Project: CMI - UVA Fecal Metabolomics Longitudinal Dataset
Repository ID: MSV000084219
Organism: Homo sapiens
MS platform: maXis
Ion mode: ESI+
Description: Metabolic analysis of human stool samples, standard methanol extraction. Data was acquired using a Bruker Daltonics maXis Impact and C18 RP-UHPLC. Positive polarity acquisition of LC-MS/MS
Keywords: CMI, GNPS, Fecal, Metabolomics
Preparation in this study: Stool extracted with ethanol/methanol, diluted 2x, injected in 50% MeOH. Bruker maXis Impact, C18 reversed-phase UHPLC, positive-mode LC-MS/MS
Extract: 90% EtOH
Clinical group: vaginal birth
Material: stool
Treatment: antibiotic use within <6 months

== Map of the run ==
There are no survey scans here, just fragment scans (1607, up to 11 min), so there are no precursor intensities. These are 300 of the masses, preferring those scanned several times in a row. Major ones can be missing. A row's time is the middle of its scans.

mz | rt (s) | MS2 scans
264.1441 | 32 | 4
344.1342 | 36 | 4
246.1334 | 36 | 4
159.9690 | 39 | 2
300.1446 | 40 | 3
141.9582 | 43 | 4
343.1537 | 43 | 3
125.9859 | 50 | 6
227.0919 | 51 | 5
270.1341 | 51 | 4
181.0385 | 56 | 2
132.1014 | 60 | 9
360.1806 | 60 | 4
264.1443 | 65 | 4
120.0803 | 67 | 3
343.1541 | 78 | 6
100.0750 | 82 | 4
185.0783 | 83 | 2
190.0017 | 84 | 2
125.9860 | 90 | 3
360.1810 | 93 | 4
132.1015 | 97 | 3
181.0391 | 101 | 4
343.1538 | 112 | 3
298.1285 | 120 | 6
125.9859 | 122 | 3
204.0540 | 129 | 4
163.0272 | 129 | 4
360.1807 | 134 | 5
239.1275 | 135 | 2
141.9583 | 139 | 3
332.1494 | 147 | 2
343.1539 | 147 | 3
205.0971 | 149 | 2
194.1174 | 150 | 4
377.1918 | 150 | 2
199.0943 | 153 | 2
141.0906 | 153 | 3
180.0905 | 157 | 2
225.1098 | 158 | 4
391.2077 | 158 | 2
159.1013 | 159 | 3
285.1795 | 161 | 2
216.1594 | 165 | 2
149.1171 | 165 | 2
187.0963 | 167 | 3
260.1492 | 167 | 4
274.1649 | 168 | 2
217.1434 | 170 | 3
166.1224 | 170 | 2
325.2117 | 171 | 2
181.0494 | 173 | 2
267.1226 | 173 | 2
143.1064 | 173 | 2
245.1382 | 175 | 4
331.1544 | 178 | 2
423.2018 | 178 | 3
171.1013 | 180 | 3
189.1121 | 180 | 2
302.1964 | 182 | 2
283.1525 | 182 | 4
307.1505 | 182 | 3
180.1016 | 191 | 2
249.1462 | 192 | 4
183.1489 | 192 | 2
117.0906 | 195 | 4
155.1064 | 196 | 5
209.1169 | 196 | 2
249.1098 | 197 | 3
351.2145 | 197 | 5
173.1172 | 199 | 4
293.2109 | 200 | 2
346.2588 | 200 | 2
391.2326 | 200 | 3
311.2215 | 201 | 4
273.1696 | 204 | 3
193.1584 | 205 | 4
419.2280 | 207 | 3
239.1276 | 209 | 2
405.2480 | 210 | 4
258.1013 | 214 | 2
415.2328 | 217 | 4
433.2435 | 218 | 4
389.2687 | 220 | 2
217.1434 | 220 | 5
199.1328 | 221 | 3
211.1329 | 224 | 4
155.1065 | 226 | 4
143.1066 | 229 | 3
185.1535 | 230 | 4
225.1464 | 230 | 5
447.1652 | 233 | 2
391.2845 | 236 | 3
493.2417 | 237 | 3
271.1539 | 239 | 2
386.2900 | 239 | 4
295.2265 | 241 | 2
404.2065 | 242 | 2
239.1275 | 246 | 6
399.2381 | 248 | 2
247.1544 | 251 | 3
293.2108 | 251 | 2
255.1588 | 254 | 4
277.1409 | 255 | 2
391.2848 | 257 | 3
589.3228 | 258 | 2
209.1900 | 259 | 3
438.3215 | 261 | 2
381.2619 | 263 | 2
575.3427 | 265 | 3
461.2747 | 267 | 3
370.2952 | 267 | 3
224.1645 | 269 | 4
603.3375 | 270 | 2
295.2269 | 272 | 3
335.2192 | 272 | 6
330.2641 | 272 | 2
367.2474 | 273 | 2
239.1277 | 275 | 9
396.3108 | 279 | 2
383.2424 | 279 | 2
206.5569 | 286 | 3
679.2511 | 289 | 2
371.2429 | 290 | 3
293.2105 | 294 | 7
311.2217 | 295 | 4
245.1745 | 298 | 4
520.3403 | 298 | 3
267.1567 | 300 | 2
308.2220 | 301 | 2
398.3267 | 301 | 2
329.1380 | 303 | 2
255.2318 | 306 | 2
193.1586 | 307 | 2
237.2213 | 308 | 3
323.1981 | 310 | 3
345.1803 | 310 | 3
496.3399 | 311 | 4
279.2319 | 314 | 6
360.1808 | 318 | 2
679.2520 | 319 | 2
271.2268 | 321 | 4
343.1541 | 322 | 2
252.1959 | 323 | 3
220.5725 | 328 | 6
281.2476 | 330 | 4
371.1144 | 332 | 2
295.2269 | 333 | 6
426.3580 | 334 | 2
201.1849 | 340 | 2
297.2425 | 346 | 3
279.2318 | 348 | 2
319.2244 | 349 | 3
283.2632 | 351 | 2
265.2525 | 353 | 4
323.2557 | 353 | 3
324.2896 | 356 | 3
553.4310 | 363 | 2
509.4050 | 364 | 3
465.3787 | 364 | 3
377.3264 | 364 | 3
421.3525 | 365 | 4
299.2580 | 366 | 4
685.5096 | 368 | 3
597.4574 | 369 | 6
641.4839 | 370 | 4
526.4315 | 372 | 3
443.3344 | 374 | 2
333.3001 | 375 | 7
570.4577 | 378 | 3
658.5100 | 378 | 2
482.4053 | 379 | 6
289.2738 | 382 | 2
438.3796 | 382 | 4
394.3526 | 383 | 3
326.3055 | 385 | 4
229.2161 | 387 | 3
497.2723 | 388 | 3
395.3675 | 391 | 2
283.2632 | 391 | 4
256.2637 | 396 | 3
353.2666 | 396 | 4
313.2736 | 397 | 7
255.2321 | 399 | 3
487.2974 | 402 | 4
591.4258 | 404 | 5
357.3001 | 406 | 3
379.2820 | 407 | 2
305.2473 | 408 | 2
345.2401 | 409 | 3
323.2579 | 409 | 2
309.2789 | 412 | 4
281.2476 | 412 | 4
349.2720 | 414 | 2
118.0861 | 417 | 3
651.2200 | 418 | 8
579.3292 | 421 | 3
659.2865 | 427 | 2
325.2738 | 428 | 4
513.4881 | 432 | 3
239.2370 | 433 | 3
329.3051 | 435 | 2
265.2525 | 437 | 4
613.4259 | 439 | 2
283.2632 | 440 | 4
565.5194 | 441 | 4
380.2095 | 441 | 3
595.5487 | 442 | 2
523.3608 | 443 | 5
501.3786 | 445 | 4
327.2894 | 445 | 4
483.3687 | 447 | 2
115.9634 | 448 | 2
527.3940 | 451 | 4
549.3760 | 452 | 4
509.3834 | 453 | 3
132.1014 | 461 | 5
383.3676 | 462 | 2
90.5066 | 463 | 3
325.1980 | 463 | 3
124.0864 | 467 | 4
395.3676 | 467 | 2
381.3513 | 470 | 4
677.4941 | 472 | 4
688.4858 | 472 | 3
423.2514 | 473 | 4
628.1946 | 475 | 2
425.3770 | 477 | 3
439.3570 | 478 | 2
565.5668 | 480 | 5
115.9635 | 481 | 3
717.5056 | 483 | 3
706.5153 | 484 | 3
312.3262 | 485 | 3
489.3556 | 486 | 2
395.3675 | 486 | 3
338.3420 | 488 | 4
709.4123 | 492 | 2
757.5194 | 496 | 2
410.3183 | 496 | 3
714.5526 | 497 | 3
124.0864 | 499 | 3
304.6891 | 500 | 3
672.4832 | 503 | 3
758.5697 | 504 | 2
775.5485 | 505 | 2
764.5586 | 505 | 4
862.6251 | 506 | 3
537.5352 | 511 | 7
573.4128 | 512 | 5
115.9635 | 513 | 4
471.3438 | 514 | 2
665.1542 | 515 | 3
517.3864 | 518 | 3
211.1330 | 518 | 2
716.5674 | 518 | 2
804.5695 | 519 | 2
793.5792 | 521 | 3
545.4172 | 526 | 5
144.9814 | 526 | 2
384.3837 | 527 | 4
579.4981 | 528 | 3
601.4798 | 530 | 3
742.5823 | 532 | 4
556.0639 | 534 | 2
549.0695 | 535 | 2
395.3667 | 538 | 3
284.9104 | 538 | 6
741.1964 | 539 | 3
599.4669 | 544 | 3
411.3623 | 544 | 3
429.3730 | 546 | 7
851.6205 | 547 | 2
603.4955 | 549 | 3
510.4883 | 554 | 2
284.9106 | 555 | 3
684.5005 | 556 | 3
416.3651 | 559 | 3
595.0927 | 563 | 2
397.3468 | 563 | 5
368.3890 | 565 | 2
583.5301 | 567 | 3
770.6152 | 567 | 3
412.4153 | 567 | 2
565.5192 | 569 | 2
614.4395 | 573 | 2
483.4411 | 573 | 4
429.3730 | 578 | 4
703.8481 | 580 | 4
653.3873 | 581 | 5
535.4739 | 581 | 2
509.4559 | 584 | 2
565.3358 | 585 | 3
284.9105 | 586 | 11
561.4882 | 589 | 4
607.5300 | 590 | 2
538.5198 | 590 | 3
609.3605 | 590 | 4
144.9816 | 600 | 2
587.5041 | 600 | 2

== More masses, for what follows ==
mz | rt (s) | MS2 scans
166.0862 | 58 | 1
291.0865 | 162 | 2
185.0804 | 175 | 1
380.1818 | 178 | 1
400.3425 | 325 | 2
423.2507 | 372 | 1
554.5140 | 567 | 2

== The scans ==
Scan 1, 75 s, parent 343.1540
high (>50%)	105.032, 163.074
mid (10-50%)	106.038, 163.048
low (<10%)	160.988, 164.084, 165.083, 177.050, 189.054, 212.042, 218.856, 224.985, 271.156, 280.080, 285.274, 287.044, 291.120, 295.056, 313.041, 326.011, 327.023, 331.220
[M+H]+ of C20H22O5; probably Di(propylene glycol) dibenzoate, CC(COCC(C)OC(=O)c1ccccc1)OC(=O)c1ccccc1 or a near isomer. Confidence 0.75. Class: Benzene and substituted derivatives.
Assigned peaks: 105.032 = C7H5O+ | 163.074 = C10H11O2+
Ranked candidates for C20H22O5 [M+H]+: Di(propylene glycol) dibenzoate, CC(COCC(C)OC(=O)c1ccccc1)OC(=O)c1ccccc1, p=0.37 | 2-(2-benzoyloxypropoxy)propyl benzoate, CC(COC(=O)c1ccccc1)OCC(C)OC(=O)c1ccccc1, p=0.22 | 3-(3-benzoyloxypropoxy)propyl benzoate, O=C(OCCCOCCCOC(=O)c1ccccc1)c1ccccc1, p=0.10 | 3-(2-benzoyloxypropoxy)propyl benzoate, CC(COCCCOC(=O)c1ccccc1)OC(=O)c1ccccc1, p=0.04 | something else, p=0.27

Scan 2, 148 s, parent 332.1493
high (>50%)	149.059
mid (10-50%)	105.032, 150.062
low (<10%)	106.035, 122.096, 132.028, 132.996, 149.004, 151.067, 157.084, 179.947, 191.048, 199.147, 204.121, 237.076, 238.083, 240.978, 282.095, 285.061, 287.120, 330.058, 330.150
Diethylene glycol dibenzoate, O=C(OCCOCCOC(=O)c1ccccc1)c1ccccc1; C18H18O5, [M+NH4]+. No standard was run. Confidence 0.91. Class: Benzene and substituted derivatives. A better scan would help confirm this.
Assigned peaks: 105.032 = C7H5O+ benzoyl | 149.059 = C9H9O2+ (*CCOC(=O)c1ccccc1)
Ranked candidates for C18H18O5 [M+NH4]+: Diethylene glycol dibenzoate, O=C(OCCOCCOC(=O)c1ccccc1)c1ccccc1, p=0.91 | something else, p=0.09

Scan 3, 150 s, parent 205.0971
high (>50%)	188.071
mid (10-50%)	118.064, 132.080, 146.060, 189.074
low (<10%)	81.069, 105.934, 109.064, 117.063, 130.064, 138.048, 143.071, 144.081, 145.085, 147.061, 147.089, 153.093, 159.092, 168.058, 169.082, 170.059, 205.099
Likely Tryptophan, NC(Cc1c[nH]c2ccccc12)C(=O)O (C11H12N2O2, [M+H]+). Confidence 0.87. Class: Indoles and derivatives. A better scan would help confirm this.
Assigned peaks: 118.064 = C8H8N+ (*c1c[nH]c2ccccc12) | 132.080 = C9H10N+ (*Cc1c[nH]c2ccccc12) | 146.060 = C9H8NO+ (loss of C2H5NO) | 170.059 = C11H8NO+ (loss of H2O + NH3) | 188.071 = C11H10NO2+ (loss of NH3)
Ranked candidates for C11H12N2O2 [M+H]+: Tryptophan, NC(Cc1c[nH]c2ccccc12)C(=O)O, p=0.87 | something else, p=0.13

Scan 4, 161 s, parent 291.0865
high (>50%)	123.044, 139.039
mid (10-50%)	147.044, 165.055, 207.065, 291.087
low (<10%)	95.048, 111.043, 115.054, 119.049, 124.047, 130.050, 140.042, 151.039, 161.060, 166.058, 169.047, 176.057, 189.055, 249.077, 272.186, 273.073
Level 2: epicatechin | C15H14O6 | [M+H]+ | Oc1cc(O)c2c(c1)OC(c1ccc(O)c(O)c1)C(O)C2 Could also be 3`,4,4`,5,7-Pentahydroxyflavan (Oc1cc(O)c2c(c1)OC(c1ccc(O)c(O)c1)CC2O). (Flavonoids).
Assigned peaks: 95.048 = C6H7O+ | 119.049 = C8H7O+ | 123.044 = C7H7O2+ | 139.039 = C7H7O3+ | 147.044 = C9H7O2+ | 161.060 = C10H9O2+ | 165.055 = C9H9O3+ | 189.055 = C11H9O3+ | 207.065 = C11H11O4+ (loss of C4H4O2) | 291.087 = C15H15O6+ (precursor)

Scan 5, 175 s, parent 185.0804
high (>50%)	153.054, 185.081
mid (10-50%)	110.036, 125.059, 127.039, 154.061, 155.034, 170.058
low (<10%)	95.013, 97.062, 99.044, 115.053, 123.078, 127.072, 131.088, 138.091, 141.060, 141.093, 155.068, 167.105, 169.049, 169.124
[M+H]+ of C9H12O4; probably 3,4,5-Trimethoxyphenol, COc1cc(O)cc(OC)c1OC or a near isomer. Confidence 0.74. Class: Phenols.
Assigned peaks: 95.013 = C5H3O2+ (loss of C4H10O2) | 110.036 = C6H6O2+• | 125.059 = C7H9O2+ (loss of C2H4O2) | 127.039 = C6H7O3+ (loss of C3H6O) | 153.054 = C8H9O3+ (loss of CH4O) | 154.061 = C8H10O3+• | 155.034 = C7H7O4+ (loss of C2H6) | 169.049 = C8H9O4+ (loss of CH4) | 170.058 = C8H10O4+• | 185.081 = C9H13O4+ (precursor)
Ranked candidates for C9H12O4 [M+H]+: 3,4,5-Trimethoxyphenol, COc1cc(O)cc(OC)c1OC, p=0.50 | 2,3,5-trimethoxyphenol, COc1cc(O)c(OC)c(OC)c1, p=0.06 | 2,4,5-trimethoxyphenol, COc1cc(OC)c(OC)cc1O, p=0.06 | 2,4,6-Trimethoxyphenol, COc1cc(OC)c(O)c(OC)c1, p=0.05 | something else, p=0.33

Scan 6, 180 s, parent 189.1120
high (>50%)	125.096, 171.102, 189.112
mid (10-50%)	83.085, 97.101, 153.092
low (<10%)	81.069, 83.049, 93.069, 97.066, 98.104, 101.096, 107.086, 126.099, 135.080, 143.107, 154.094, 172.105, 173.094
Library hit: Azelaic acid; C9H16O4; [M+H]+; O=C(O)CCCCCCCC(=O)O. Lipid shorthand: FA 9:1;O2. Belongs to Fatty Acyls.
Assigned peaks: 83.085 = C6H11+ | 97.101 = C7H13+ (loss of C2H4O4) | 107.086 = C8H11+ | 125.096 = C8H13O+ (loss of CH2O2 + H2O) | 135.080 = C9H11O+ (loss of 3 H2O) | 143.107 = C8H15O2+ (loss of CH2O2) | 171.102 = C9H15O3+ (loss of H2O) | 189.112 = C9H17O4+ (precursor)

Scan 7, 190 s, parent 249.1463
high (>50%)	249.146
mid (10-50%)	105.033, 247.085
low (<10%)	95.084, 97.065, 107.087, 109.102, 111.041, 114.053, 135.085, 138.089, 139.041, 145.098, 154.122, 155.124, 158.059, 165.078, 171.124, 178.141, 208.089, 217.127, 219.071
[M+Na]+ of C13H22O3; best candidate, uncertain: Methyl dihydrojasmonate, CCCCCC1C(=O)CCC1CC(=O)OC.

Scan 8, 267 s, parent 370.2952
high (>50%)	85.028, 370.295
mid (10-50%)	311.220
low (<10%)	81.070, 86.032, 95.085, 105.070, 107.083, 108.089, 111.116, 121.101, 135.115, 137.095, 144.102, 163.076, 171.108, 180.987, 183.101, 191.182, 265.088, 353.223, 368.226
Fragments are those of a acylcarnitine. Mass fits CAR 14:1, C21H39NO4, as [M+H]+.
Assigned peaks: 85.028 = C4H5O2+ | 95.085 = C7H11+ | 105.070 = C8H9+ | 135.115 = C10H15+ | 183.101 = C10H15O3+ | 311.220 = C18H31O4+ (loss of C3H9N) | 370.295 = C21H40NO4+ (precursor)

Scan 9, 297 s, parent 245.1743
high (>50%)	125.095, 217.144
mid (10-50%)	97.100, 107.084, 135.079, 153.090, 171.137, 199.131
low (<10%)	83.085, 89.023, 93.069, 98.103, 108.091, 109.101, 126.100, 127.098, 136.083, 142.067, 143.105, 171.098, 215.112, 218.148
Likely Diethyl azelate, CCOC(=O)CCCCCCCC(=O)OCC (C13H24O4, [M+H]+). Confidence 0.78. Class: Fatty Acyls.
Assigned peaks: 83.085 = C6H11+ | 89.023 = C3H5O3+ | 93.069 = C7H9+ | 97.100 = C7H13+ | 107.084 = C8H11+ | 109.101 = C8H13+ | 125.095 = C8H13O+ | 143.105 = C8H15O2+ (*CCCCCC(=O)OCC) | 171.137 = C10H19O2+ (*CCCCCCCC(=O)OCC) | 199.131 = C11H19O3+ (loss of C2H6O)
Ranked candidates for C13H24O4 [M+H]+: Diethyl azelate, CCOC(=O)CCCCCCCC(=O)OCC, p=0.78 | something else, p=0.22

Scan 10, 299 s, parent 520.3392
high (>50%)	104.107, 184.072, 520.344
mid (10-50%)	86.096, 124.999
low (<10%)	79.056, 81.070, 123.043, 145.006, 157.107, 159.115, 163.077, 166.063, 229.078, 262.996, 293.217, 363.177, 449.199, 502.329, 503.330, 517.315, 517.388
lysophosphatidylcholine; LPC 18:2; C26H50NO7P; [M+H]+.
Assigned peaks: 81.070 = C6H9+ | 86.096 = C5H12N+ | 104.107 = C5H14NO+ | 123.043 = C7H7O2+ | 124.999 = C2H6O4P+ | 159.115 = C12H15+ | 166.063 = C12H8N+ | 184.072 = C5H15NO4P+ | 520.344 = C26H51NO7P+ (precursor)

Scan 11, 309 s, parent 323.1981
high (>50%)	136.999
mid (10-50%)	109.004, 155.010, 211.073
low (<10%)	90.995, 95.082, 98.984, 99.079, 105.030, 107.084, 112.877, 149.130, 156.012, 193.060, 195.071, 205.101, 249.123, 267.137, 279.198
Likely butyl 3-dibutoxyphosphorylpropanoate, CCCCOC(=O)CCP(=O)(OCCCC)OCCCC (C15H31O5P, [M+H]+). Confidence 0.72. Class: Organic phosphonic acids and derivatives.
Assigned peaks: 109.004 = C2H6O3P+ | 136.999 = C3H6O4P+ | 155.010 = C3H8O5P+
Ranked candidates for C15H31O5P [M+H]+: butyl 3-dibutoxyphosphorylpropanoate, CCCCOC(=O)CCP(=O)(OCCCC)OCCCC, p=0.72 | something else, p=0.28

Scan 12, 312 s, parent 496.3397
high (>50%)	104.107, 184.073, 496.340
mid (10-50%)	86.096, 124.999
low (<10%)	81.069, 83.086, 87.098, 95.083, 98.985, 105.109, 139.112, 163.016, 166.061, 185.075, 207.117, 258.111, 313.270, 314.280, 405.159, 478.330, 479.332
LPC 16:0, C24H50NO7P, [M+H]+; lysophosphatidylcholine by its class-specific fragments.
Assigned peaks: 86.096 = C5H12N+ | 104.107 = C5H14NO+ | 124.999 = C2H6O4P+ | 184.073 = C5H15NO4P+ | 496.340 = C24H51NO7P+ (precursor)

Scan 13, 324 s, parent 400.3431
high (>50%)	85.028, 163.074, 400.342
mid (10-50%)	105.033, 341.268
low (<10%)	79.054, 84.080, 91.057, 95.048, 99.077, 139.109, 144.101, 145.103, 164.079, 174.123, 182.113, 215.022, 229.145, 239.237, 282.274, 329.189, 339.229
[M+H]+ of CAR 16:0, C23H45NO4 (rule-based lipid annotation).
Assigned peaks: 79.054 = C6H7+ | 85.028 = C4H5O2+ | 105.033 = C7H5O+ | 144.101 = C7H14NO2+ | 163.074 = C10H11O2+ | 341.268 = C20H37O4+ (loss of C3H9N) | 400.342 = C23H46NO4+ (precursor)

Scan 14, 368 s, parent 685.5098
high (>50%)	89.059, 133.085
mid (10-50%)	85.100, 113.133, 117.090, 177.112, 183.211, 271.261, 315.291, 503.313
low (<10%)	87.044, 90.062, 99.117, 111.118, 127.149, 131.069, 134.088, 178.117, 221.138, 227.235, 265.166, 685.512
Tentatively CCCCCCCCCCCCCOCCOCCOCCOCCOCCOCCOCCOCCOCCOCCOCCO or a related isomer (C35H72O12, [M+H]+). Confidence 0.51. Class: Organooxygen compounds.
Assigned peaks: 85.100 = C6H13+ | 87.044 = C4H7O2+ | 89.059 = C4H9O2+ | 99.117 = C7H15+ | 117.090 = C6H13O2+ | 133.085 = C6H13O3+ | 177.112 = C8H17O4+ | 221.138 = C10H21O5+ | 271.261 = C17H35O2+ | 685.512 = C35H73O12+ (precursor)
Ranked candidates for C35H72O12 [M+H]+: CCCCCCCCCCCCCOCCOCCOCCOCCOCCOCCOCCOCCOCCOCCOCCO, p=0.37 | CC(C)CCCCCCCCCCOCCOCCOCCOCCOCCOCCOCCOCCOCCOCCOCCO, p=0.04 | something else, p=0.59

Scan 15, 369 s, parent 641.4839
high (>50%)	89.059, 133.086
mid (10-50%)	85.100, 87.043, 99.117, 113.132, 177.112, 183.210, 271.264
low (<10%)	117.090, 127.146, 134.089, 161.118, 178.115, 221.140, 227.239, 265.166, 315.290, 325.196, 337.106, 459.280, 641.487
Tentatively C13-Alcohol-10-ethoxylate, CCCCCCCCCCCCCOCCOCCOCCOCCOCCOCCOCCOCCOCCOCCO or a related isomer (C33H68O11, [M+H]+). Confidence 0.51. Class: Organooxygen compounds.
Assigned peaks: 85.100 = C6H13+ | 89.059 = C4H9O2+ | 99.117 = C7H15+ | 113.132 = C8H17+ | 117.090 = C6H13O2+ | 133.086 = C6H13O3+ | 177.112 = C8H17O4+ | 183.210 = C13H27+ | 459.280 = C20H43O11+ | 641.487 = C33H69O11+ (precursor)
Ranked candidates for C33H68O11 [M+H]+: C13-Alcohol-10-ethoxylate, CCCCCCCCCCCCCOCCOCCOCCOCCOCCOCCOCCOCCOCCOCCO, p=0.34 | CC(C)CCCCCCCCCCOCCOCCOCCOCCOCCOCCOCCOCCOCCOCCO, p=0.03 | something else, p=0.63

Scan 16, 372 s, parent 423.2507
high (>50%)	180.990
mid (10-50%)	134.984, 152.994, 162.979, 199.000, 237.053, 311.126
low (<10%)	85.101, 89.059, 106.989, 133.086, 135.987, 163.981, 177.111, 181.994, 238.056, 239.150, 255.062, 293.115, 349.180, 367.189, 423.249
Likely dibutyl 2-dibutoxyphosphorylbutanedioate, CCCCOC(=O)CC(C(=O)OCCCC)P(=O)(OCCCC)OCCCC (C20H39O7P, [M+H]+). Confidence 0.75.
Assigned peaks: 89.059 = C4H9O2+ | 106.989 = C2H4O3P+ | 133.086 = C6H13O3+ | 134.984 = C3H4O4P+ | 152.994 = C3H6O5P+ | 162.979 = C4H4O5P+ | 180.990 = C4H6O6P+ | 199.000 = C4H8O7P+ | 255.062 = C8H16O7P+ | 423.249 = C20H40O7P+ (precursor)
Ranked candidates for C20H39O7P [M+H]+: dibutyl 2-dibutoxyphosphorylbutanedioate, CCCCOC(=O)CC(C(=O)OCCCC)P(=O)(OCCCC)OCCCC, p=0.75 | something else, p=0.25

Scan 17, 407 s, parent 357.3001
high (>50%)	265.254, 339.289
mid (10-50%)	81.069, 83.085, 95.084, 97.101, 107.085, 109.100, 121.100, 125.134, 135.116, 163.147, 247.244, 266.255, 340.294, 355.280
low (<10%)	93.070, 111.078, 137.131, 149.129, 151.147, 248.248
[M+H]+ of MG 18:1, C21H40O4; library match, given at the level the spectrum supports. Class: monoacylglycerol.
Assigned peaks: 81.069 = C6H9+ | 83.085 = C6H11+ | 93.070 = C7H9+ | 95.084 = C7H11+ | 97.101 = C7H13+ | 107.085 = C8H11+ | 109.100 = C8H13+ | 121.100 = C9H13+ | 135.116 = C10H15+ | 137.131 = C10H17+ | 151.147 = C11H19+ | 163.147 = C12H19+ | 339.289 = C21H39O3+ (loss of H2O)

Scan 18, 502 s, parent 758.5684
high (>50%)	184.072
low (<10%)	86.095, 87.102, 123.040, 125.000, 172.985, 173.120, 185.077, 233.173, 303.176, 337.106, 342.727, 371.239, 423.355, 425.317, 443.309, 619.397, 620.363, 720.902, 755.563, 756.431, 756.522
Fragments are those of a phosphatidylcholine. Mass fits PC 34:2, C42H80NO8P, as [M+H]+.
Assigned peaks: 184.072 = C5H15NO4P+

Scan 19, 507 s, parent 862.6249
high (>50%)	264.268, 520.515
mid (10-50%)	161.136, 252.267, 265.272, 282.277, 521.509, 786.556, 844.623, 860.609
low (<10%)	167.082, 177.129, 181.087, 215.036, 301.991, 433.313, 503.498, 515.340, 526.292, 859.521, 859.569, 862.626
Lipid Hex2Cer 34:1;O2 (C46H87NO13, [M+H]+); chains and positions are not fixed.

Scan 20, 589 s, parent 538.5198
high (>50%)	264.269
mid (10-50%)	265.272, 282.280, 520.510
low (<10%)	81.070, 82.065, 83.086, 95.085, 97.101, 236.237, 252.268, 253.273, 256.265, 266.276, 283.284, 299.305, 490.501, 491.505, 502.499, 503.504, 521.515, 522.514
Fragments are those of a ceramide. Mass fits Cer 18:1;O2/16:0, C34H67NO3, as [M+H]+.
Assigned peaks: 252.268 = C17H34N+

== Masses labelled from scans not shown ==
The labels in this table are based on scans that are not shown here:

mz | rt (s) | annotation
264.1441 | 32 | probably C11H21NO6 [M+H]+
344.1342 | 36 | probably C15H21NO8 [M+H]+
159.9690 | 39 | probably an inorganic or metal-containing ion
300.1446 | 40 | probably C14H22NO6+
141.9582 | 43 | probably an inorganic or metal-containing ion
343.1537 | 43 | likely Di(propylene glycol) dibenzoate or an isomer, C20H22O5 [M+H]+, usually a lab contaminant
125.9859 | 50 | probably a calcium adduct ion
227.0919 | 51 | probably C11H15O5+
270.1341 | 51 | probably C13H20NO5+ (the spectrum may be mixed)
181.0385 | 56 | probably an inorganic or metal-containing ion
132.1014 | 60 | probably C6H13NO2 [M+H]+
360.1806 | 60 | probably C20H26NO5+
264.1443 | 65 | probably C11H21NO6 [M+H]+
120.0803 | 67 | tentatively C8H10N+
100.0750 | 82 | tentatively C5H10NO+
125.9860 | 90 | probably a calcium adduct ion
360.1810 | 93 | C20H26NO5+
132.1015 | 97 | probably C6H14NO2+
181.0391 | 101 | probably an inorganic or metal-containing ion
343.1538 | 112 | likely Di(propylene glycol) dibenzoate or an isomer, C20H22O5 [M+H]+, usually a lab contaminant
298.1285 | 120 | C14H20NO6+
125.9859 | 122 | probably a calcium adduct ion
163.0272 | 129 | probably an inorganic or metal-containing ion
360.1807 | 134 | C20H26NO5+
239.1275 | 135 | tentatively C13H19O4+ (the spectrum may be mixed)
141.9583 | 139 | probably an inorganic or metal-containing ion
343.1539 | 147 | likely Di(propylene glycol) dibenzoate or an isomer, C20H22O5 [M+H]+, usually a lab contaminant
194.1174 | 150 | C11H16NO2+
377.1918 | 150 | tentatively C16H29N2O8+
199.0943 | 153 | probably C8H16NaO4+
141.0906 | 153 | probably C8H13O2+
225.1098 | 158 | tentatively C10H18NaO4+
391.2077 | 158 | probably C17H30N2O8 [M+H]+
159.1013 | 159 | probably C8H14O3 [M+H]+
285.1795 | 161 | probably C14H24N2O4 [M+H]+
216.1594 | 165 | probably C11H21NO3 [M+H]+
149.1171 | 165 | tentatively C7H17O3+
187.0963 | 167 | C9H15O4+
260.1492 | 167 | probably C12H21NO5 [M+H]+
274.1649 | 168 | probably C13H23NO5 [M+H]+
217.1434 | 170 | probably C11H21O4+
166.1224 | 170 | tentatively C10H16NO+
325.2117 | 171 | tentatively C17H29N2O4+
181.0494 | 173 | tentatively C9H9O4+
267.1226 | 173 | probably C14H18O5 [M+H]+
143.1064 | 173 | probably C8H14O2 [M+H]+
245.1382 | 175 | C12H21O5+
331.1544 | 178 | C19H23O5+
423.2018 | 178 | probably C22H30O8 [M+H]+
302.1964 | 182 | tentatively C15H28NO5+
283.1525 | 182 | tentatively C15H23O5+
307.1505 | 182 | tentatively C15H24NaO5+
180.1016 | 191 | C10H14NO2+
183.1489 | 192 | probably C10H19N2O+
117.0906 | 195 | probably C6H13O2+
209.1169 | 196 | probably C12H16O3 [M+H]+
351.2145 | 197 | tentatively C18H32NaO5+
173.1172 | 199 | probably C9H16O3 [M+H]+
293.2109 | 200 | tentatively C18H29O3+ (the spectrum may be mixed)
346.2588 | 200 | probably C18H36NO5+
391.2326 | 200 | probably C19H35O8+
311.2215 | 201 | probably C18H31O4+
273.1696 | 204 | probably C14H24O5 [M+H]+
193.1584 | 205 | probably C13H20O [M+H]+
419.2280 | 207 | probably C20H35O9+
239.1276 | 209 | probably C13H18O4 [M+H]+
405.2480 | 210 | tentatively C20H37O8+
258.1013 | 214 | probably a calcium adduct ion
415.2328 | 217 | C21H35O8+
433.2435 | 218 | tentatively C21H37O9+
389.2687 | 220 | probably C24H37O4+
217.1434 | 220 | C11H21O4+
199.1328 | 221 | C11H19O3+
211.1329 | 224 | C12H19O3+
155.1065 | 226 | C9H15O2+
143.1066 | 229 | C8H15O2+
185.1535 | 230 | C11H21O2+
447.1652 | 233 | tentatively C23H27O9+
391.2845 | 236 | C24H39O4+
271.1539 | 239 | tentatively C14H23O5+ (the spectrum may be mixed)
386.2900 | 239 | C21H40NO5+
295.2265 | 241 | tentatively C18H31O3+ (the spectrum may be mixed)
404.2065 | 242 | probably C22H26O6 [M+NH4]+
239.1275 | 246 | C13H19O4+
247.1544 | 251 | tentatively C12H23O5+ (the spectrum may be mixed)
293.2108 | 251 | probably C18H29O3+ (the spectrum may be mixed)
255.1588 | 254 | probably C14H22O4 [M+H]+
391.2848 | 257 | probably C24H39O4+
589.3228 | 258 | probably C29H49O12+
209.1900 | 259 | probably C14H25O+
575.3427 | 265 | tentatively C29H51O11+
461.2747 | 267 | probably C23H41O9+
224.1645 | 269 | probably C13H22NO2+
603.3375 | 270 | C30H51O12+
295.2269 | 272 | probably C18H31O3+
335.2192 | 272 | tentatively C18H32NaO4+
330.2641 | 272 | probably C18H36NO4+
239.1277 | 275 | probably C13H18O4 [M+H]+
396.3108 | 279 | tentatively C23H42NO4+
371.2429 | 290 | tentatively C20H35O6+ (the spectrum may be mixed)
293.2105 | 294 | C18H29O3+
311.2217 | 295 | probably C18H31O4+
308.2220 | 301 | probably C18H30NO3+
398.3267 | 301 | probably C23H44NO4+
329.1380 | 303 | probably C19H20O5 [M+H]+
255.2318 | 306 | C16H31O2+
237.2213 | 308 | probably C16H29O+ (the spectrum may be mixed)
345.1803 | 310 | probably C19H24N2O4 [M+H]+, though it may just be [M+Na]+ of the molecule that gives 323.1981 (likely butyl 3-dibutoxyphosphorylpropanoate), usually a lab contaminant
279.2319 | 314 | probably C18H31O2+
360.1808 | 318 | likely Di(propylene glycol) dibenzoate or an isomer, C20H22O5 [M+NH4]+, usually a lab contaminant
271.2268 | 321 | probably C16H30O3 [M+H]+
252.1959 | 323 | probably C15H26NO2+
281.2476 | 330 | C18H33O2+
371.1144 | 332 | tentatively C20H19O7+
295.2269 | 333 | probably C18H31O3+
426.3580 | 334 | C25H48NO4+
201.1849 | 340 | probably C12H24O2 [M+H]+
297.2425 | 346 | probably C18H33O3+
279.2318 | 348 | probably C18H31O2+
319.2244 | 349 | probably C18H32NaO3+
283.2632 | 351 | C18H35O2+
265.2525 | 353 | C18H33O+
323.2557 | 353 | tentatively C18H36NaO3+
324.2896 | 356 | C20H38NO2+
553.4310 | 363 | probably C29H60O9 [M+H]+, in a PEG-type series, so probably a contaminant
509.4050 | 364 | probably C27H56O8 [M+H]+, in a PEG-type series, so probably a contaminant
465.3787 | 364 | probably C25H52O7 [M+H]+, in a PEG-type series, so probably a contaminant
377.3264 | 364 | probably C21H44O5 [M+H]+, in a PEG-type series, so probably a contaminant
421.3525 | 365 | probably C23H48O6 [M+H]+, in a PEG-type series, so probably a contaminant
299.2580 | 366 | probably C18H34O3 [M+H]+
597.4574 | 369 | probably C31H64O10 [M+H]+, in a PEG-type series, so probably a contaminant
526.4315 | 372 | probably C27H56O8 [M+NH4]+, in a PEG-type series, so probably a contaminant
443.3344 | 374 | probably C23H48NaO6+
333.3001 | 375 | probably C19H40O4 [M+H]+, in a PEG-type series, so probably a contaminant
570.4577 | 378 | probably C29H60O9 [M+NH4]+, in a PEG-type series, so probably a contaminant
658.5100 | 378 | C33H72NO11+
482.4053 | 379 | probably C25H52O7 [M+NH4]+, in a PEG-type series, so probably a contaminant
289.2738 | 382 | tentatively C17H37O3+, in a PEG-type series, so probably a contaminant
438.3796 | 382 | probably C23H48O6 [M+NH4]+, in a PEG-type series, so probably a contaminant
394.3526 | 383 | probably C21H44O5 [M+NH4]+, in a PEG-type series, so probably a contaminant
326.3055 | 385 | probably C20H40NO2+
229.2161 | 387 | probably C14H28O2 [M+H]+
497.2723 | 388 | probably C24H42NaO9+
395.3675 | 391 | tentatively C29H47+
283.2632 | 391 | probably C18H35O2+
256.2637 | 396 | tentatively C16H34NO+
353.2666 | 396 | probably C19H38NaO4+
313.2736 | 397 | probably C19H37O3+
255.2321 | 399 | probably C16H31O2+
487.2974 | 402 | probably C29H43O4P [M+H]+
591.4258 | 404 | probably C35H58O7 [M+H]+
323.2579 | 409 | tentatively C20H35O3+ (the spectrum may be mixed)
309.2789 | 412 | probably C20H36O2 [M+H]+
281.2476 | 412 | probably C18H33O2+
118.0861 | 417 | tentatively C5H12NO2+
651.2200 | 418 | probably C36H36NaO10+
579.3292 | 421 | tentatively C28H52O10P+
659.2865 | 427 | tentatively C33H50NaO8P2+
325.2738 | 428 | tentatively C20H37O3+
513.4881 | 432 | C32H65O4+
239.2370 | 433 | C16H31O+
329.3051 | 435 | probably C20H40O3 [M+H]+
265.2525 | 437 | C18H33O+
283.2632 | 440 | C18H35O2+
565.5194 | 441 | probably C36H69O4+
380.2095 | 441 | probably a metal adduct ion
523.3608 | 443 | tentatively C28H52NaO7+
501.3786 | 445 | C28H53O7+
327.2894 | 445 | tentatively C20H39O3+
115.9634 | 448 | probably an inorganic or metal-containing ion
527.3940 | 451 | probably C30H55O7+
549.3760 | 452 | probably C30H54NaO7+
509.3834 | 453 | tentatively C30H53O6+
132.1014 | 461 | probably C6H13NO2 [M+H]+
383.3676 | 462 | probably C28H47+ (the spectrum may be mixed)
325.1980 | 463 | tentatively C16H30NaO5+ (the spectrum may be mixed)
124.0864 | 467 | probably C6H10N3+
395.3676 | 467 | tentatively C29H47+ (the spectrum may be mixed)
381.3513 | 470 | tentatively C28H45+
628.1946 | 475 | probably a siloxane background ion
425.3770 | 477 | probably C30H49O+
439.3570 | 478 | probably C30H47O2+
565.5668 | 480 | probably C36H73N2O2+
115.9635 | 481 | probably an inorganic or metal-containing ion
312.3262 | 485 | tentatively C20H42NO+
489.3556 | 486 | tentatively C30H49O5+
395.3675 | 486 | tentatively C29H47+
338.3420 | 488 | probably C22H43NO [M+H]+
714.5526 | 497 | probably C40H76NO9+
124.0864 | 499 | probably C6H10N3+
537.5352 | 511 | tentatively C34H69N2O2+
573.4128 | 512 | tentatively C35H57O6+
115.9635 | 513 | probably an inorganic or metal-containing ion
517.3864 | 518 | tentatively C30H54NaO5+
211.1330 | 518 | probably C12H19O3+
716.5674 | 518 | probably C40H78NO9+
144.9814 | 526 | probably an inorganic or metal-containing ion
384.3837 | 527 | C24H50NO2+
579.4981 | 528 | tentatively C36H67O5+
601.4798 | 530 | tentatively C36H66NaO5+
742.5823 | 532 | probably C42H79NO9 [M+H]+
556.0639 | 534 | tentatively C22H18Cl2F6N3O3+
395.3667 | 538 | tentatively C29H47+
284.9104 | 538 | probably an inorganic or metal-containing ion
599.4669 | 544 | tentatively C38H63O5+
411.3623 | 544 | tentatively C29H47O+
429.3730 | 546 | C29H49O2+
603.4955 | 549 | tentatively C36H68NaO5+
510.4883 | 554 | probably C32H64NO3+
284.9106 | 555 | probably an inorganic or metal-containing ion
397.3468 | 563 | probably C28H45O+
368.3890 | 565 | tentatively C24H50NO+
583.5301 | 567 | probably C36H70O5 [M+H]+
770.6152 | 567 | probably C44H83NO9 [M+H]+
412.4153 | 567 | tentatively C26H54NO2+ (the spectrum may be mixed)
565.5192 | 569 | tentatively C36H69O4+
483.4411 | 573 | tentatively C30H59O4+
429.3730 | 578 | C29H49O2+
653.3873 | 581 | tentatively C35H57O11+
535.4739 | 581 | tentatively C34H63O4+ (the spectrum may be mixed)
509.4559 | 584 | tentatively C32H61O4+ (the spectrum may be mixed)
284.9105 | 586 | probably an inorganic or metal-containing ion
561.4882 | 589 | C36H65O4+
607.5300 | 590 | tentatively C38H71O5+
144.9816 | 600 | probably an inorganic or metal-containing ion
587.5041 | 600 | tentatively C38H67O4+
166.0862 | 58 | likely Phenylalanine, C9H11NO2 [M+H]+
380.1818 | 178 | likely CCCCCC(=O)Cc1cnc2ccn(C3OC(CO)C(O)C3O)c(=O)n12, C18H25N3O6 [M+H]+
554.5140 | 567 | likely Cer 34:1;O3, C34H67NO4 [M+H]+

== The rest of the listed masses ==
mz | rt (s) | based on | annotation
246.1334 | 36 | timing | probably [M+H-H2O]+ of the molecule that gives 264.1441 (C11H21NO6)
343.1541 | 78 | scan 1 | likely Di(propylene glycol) dibenzoate or an isomer, C20H22O5 [M+H]+, usually a lab contaminant
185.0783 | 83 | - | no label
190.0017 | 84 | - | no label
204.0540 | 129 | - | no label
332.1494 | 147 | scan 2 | likely Diethylene glycol dibenzoate, C18H18O5 [M+NH4]+, usually a lab contaminant
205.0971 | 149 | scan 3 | likely Tryptophan, C11H12N2O2 [M+H]+
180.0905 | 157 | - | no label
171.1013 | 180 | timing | probably [M+H-H2O]+ of the molecule that gives 189.1121 (putatively Azelaic acid)
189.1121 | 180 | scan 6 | putatively Azelaic acid, C9H16O4 [M+H]+
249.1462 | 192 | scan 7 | tentatively Methyl dihydrojasmonate, C13H22O3 [M+Na]+
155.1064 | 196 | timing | probably [M+H-H2O]+ of the molecule that gives 173.1172 (C9H16O3)
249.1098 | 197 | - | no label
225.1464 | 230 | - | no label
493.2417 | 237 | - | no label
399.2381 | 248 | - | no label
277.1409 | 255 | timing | probably [M+Na]+ of the molecule that gives 255.1588 (C14H22O4)
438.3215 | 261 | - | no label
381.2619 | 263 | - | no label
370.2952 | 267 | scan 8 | CAR 14:1, C21H39NO4 [M+H]+
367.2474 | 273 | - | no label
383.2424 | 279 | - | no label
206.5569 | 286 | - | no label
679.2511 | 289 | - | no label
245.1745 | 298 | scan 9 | likely Diethyl azelate, C13H24O4 [M+H]+, usually a lab contaminant
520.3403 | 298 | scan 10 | LPC 18:2, C26H50NO7P [M+H]+
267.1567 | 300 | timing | probably [M+Na]+ of the molecule that gives 245.1745 (likely Diethyl azelate), usually a lab contaminant
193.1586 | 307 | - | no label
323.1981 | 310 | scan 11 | likely butyl 3-dibutoxyphosphorylpropanoate, C15H31O5P [M+H]+, usually a lab contaminant
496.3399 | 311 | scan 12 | LPC 16:0, C24H50NO7P [M+H]+
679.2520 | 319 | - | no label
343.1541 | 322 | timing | probably [M+H]+ of the molecule that gives 360.1808 (likely Di(propylene glycol) dibenzoate or an isomer), usually a lab contaminant
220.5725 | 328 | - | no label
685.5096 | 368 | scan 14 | tentatively CCCCCCCCCCCCCOCCOCCOCCOCCOCCOCCOCCOCCOCCOCCOCCO or an isomer, C35H72O12 [M+H]+, usually a lab contaminant
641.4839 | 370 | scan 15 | tentatively C13-Alcohol-10-ethoxylate or an isomer, C33H68O11 [M+H]+, usually a lab contaminant
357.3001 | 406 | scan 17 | putatively MG 18:1, C21H40O4 [M+H]+
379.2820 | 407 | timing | probably [M+Na]+ of the molecule that gives 357.3001 (putatively MG 18:1)
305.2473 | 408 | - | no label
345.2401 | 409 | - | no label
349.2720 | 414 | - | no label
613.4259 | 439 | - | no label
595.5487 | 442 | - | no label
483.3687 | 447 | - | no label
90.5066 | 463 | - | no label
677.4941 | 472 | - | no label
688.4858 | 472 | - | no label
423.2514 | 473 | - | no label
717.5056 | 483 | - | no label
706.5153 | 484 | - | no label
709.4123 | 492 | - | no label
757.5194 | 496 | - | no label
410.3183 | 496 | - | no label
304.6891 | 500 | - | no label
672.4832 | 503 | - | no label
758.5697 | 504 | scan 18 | PC 34:2, C42H80NO8P [M+H]+
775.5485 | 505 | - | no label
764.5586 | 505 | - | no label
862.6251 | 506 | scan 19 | likely Hex2Cer 34:1;O2, C46H87NO13 [M+H]+
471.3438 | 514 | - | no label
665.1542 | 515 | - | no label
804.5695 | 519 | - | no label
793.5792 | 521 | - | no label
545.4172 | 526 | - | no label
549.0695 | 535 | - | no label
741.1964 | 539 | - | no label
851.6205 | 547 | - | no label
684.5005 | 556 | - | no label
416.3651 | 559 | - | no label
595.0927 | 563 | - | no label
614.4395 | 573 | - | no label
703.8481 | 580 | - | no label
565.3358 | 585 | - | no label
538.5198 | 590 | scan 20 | Cer 18:1;O2/16:0, C34H67NO3 [M+H]+
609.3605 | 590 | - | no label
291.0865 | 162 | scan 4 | putatively epicatechin or an isomer, C15H14O6 [M+H]+
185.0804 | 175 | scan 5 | likely 3,4,5-Trimethoxyphenol or an isomer, C9H12O4 [M+H]+
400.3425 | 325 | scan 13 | CAR 16:0, C23H45NO4 [M+H]+
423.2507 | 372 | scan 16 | likely dibutyl 2-dibutoxyphosphorylbutanedioate, C20H39O7P [M+H]+, usually a lab contaminant

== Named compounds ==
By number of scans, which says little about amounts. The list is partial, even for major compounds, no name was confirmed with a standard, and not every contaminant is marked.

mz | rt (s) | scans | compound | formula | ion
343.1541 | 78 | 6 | likely Di(propylene glycol) dibenzoate or an isomer, usually a lab contaminant | C20H22O5 | [M+H]+
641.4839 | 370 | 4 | tentatively C13-Alcohol-10-ethoxylate or an isomer, usually a lab contaminant | C33H68O11 | [M+H]+
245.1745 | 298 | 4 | likely Diethyl azelate, usually a lab contaminant | C13H24O4 | [M+H]+
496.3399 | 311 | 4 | LPC 16:0 | C24H50NO7P | [M+H]+
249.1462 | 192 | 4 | tentatively Methyl dihydrojasmonate | C13H22O3 | [M+Na]+
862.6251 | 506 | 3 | likely Hex2Cer 34:1;O2 | C46H87NO13 | [M+H]+
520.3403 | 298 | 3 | LPC 18:2 | C26H50NO7P | [M+H]+
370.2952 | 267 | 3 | CAR 14:1 | C21H39NO4 | [M+H]+
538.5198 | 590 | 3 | Cer 18:1;O2/16:0 | C34H67NO3 | [M+H]+
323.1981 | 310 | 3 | likely butyl 3-dibutoxyphosphorylpropanoate, usually a lab contaminant | C15H31O5P | [M+H]+
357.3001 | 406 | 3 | putatively MG 18:1 | C21H40O4 | [M+H]+
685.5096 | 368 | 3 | tentatively CCCCCCCCCCCCCOCCOCCOCCOCCOCCOCCOCCOCCOCCOCCOCCO or an isomer, usually a lab contaminant | C35H72O12 | [M+H]+
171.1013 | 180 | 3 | putatively Azelaic acid | C9H16O4 | probably [M+H-H2O]+
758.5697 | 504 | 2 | PC 34:2 | C42H80NO8P | [M+H]+
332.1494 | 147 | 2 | likely Diethylene glycol dibenzoate, usually a lab contaminant | C18H18O5 | [M+NH4]+
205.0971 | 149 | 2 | likely Tryptophan | C11H12N2O2 | [M+H]+
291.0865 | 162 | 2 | putatively epicatechin or an isomer | C15H14O6 | [M+H]+
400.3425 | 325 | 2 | CAR 16:0 | C23H45NO4 | [M+H]+
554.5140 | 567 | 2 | likely Cer 34:1;O3 | C34H67NO4 | [M+H]+
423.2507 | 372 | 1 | likely dibutyl 2-dibutoxyphosphorylbutanedioate, usually a lab contaminant | C20H39O7P | [M+H]+
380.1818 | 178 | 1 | likely CCCCCC(=O)Cc1cnc2ccn(C3OC(CO)C(O)C3O)c(=O)n12 | C18H25N3O6 | [M+H]+
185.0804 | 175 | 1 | likely 3,4,5-Trimethoxyphenol or an isomer | C9H12O4 | [M+H]+
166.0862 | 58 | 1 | likely Phenylalanine | C9H11NO2 | [M+H]+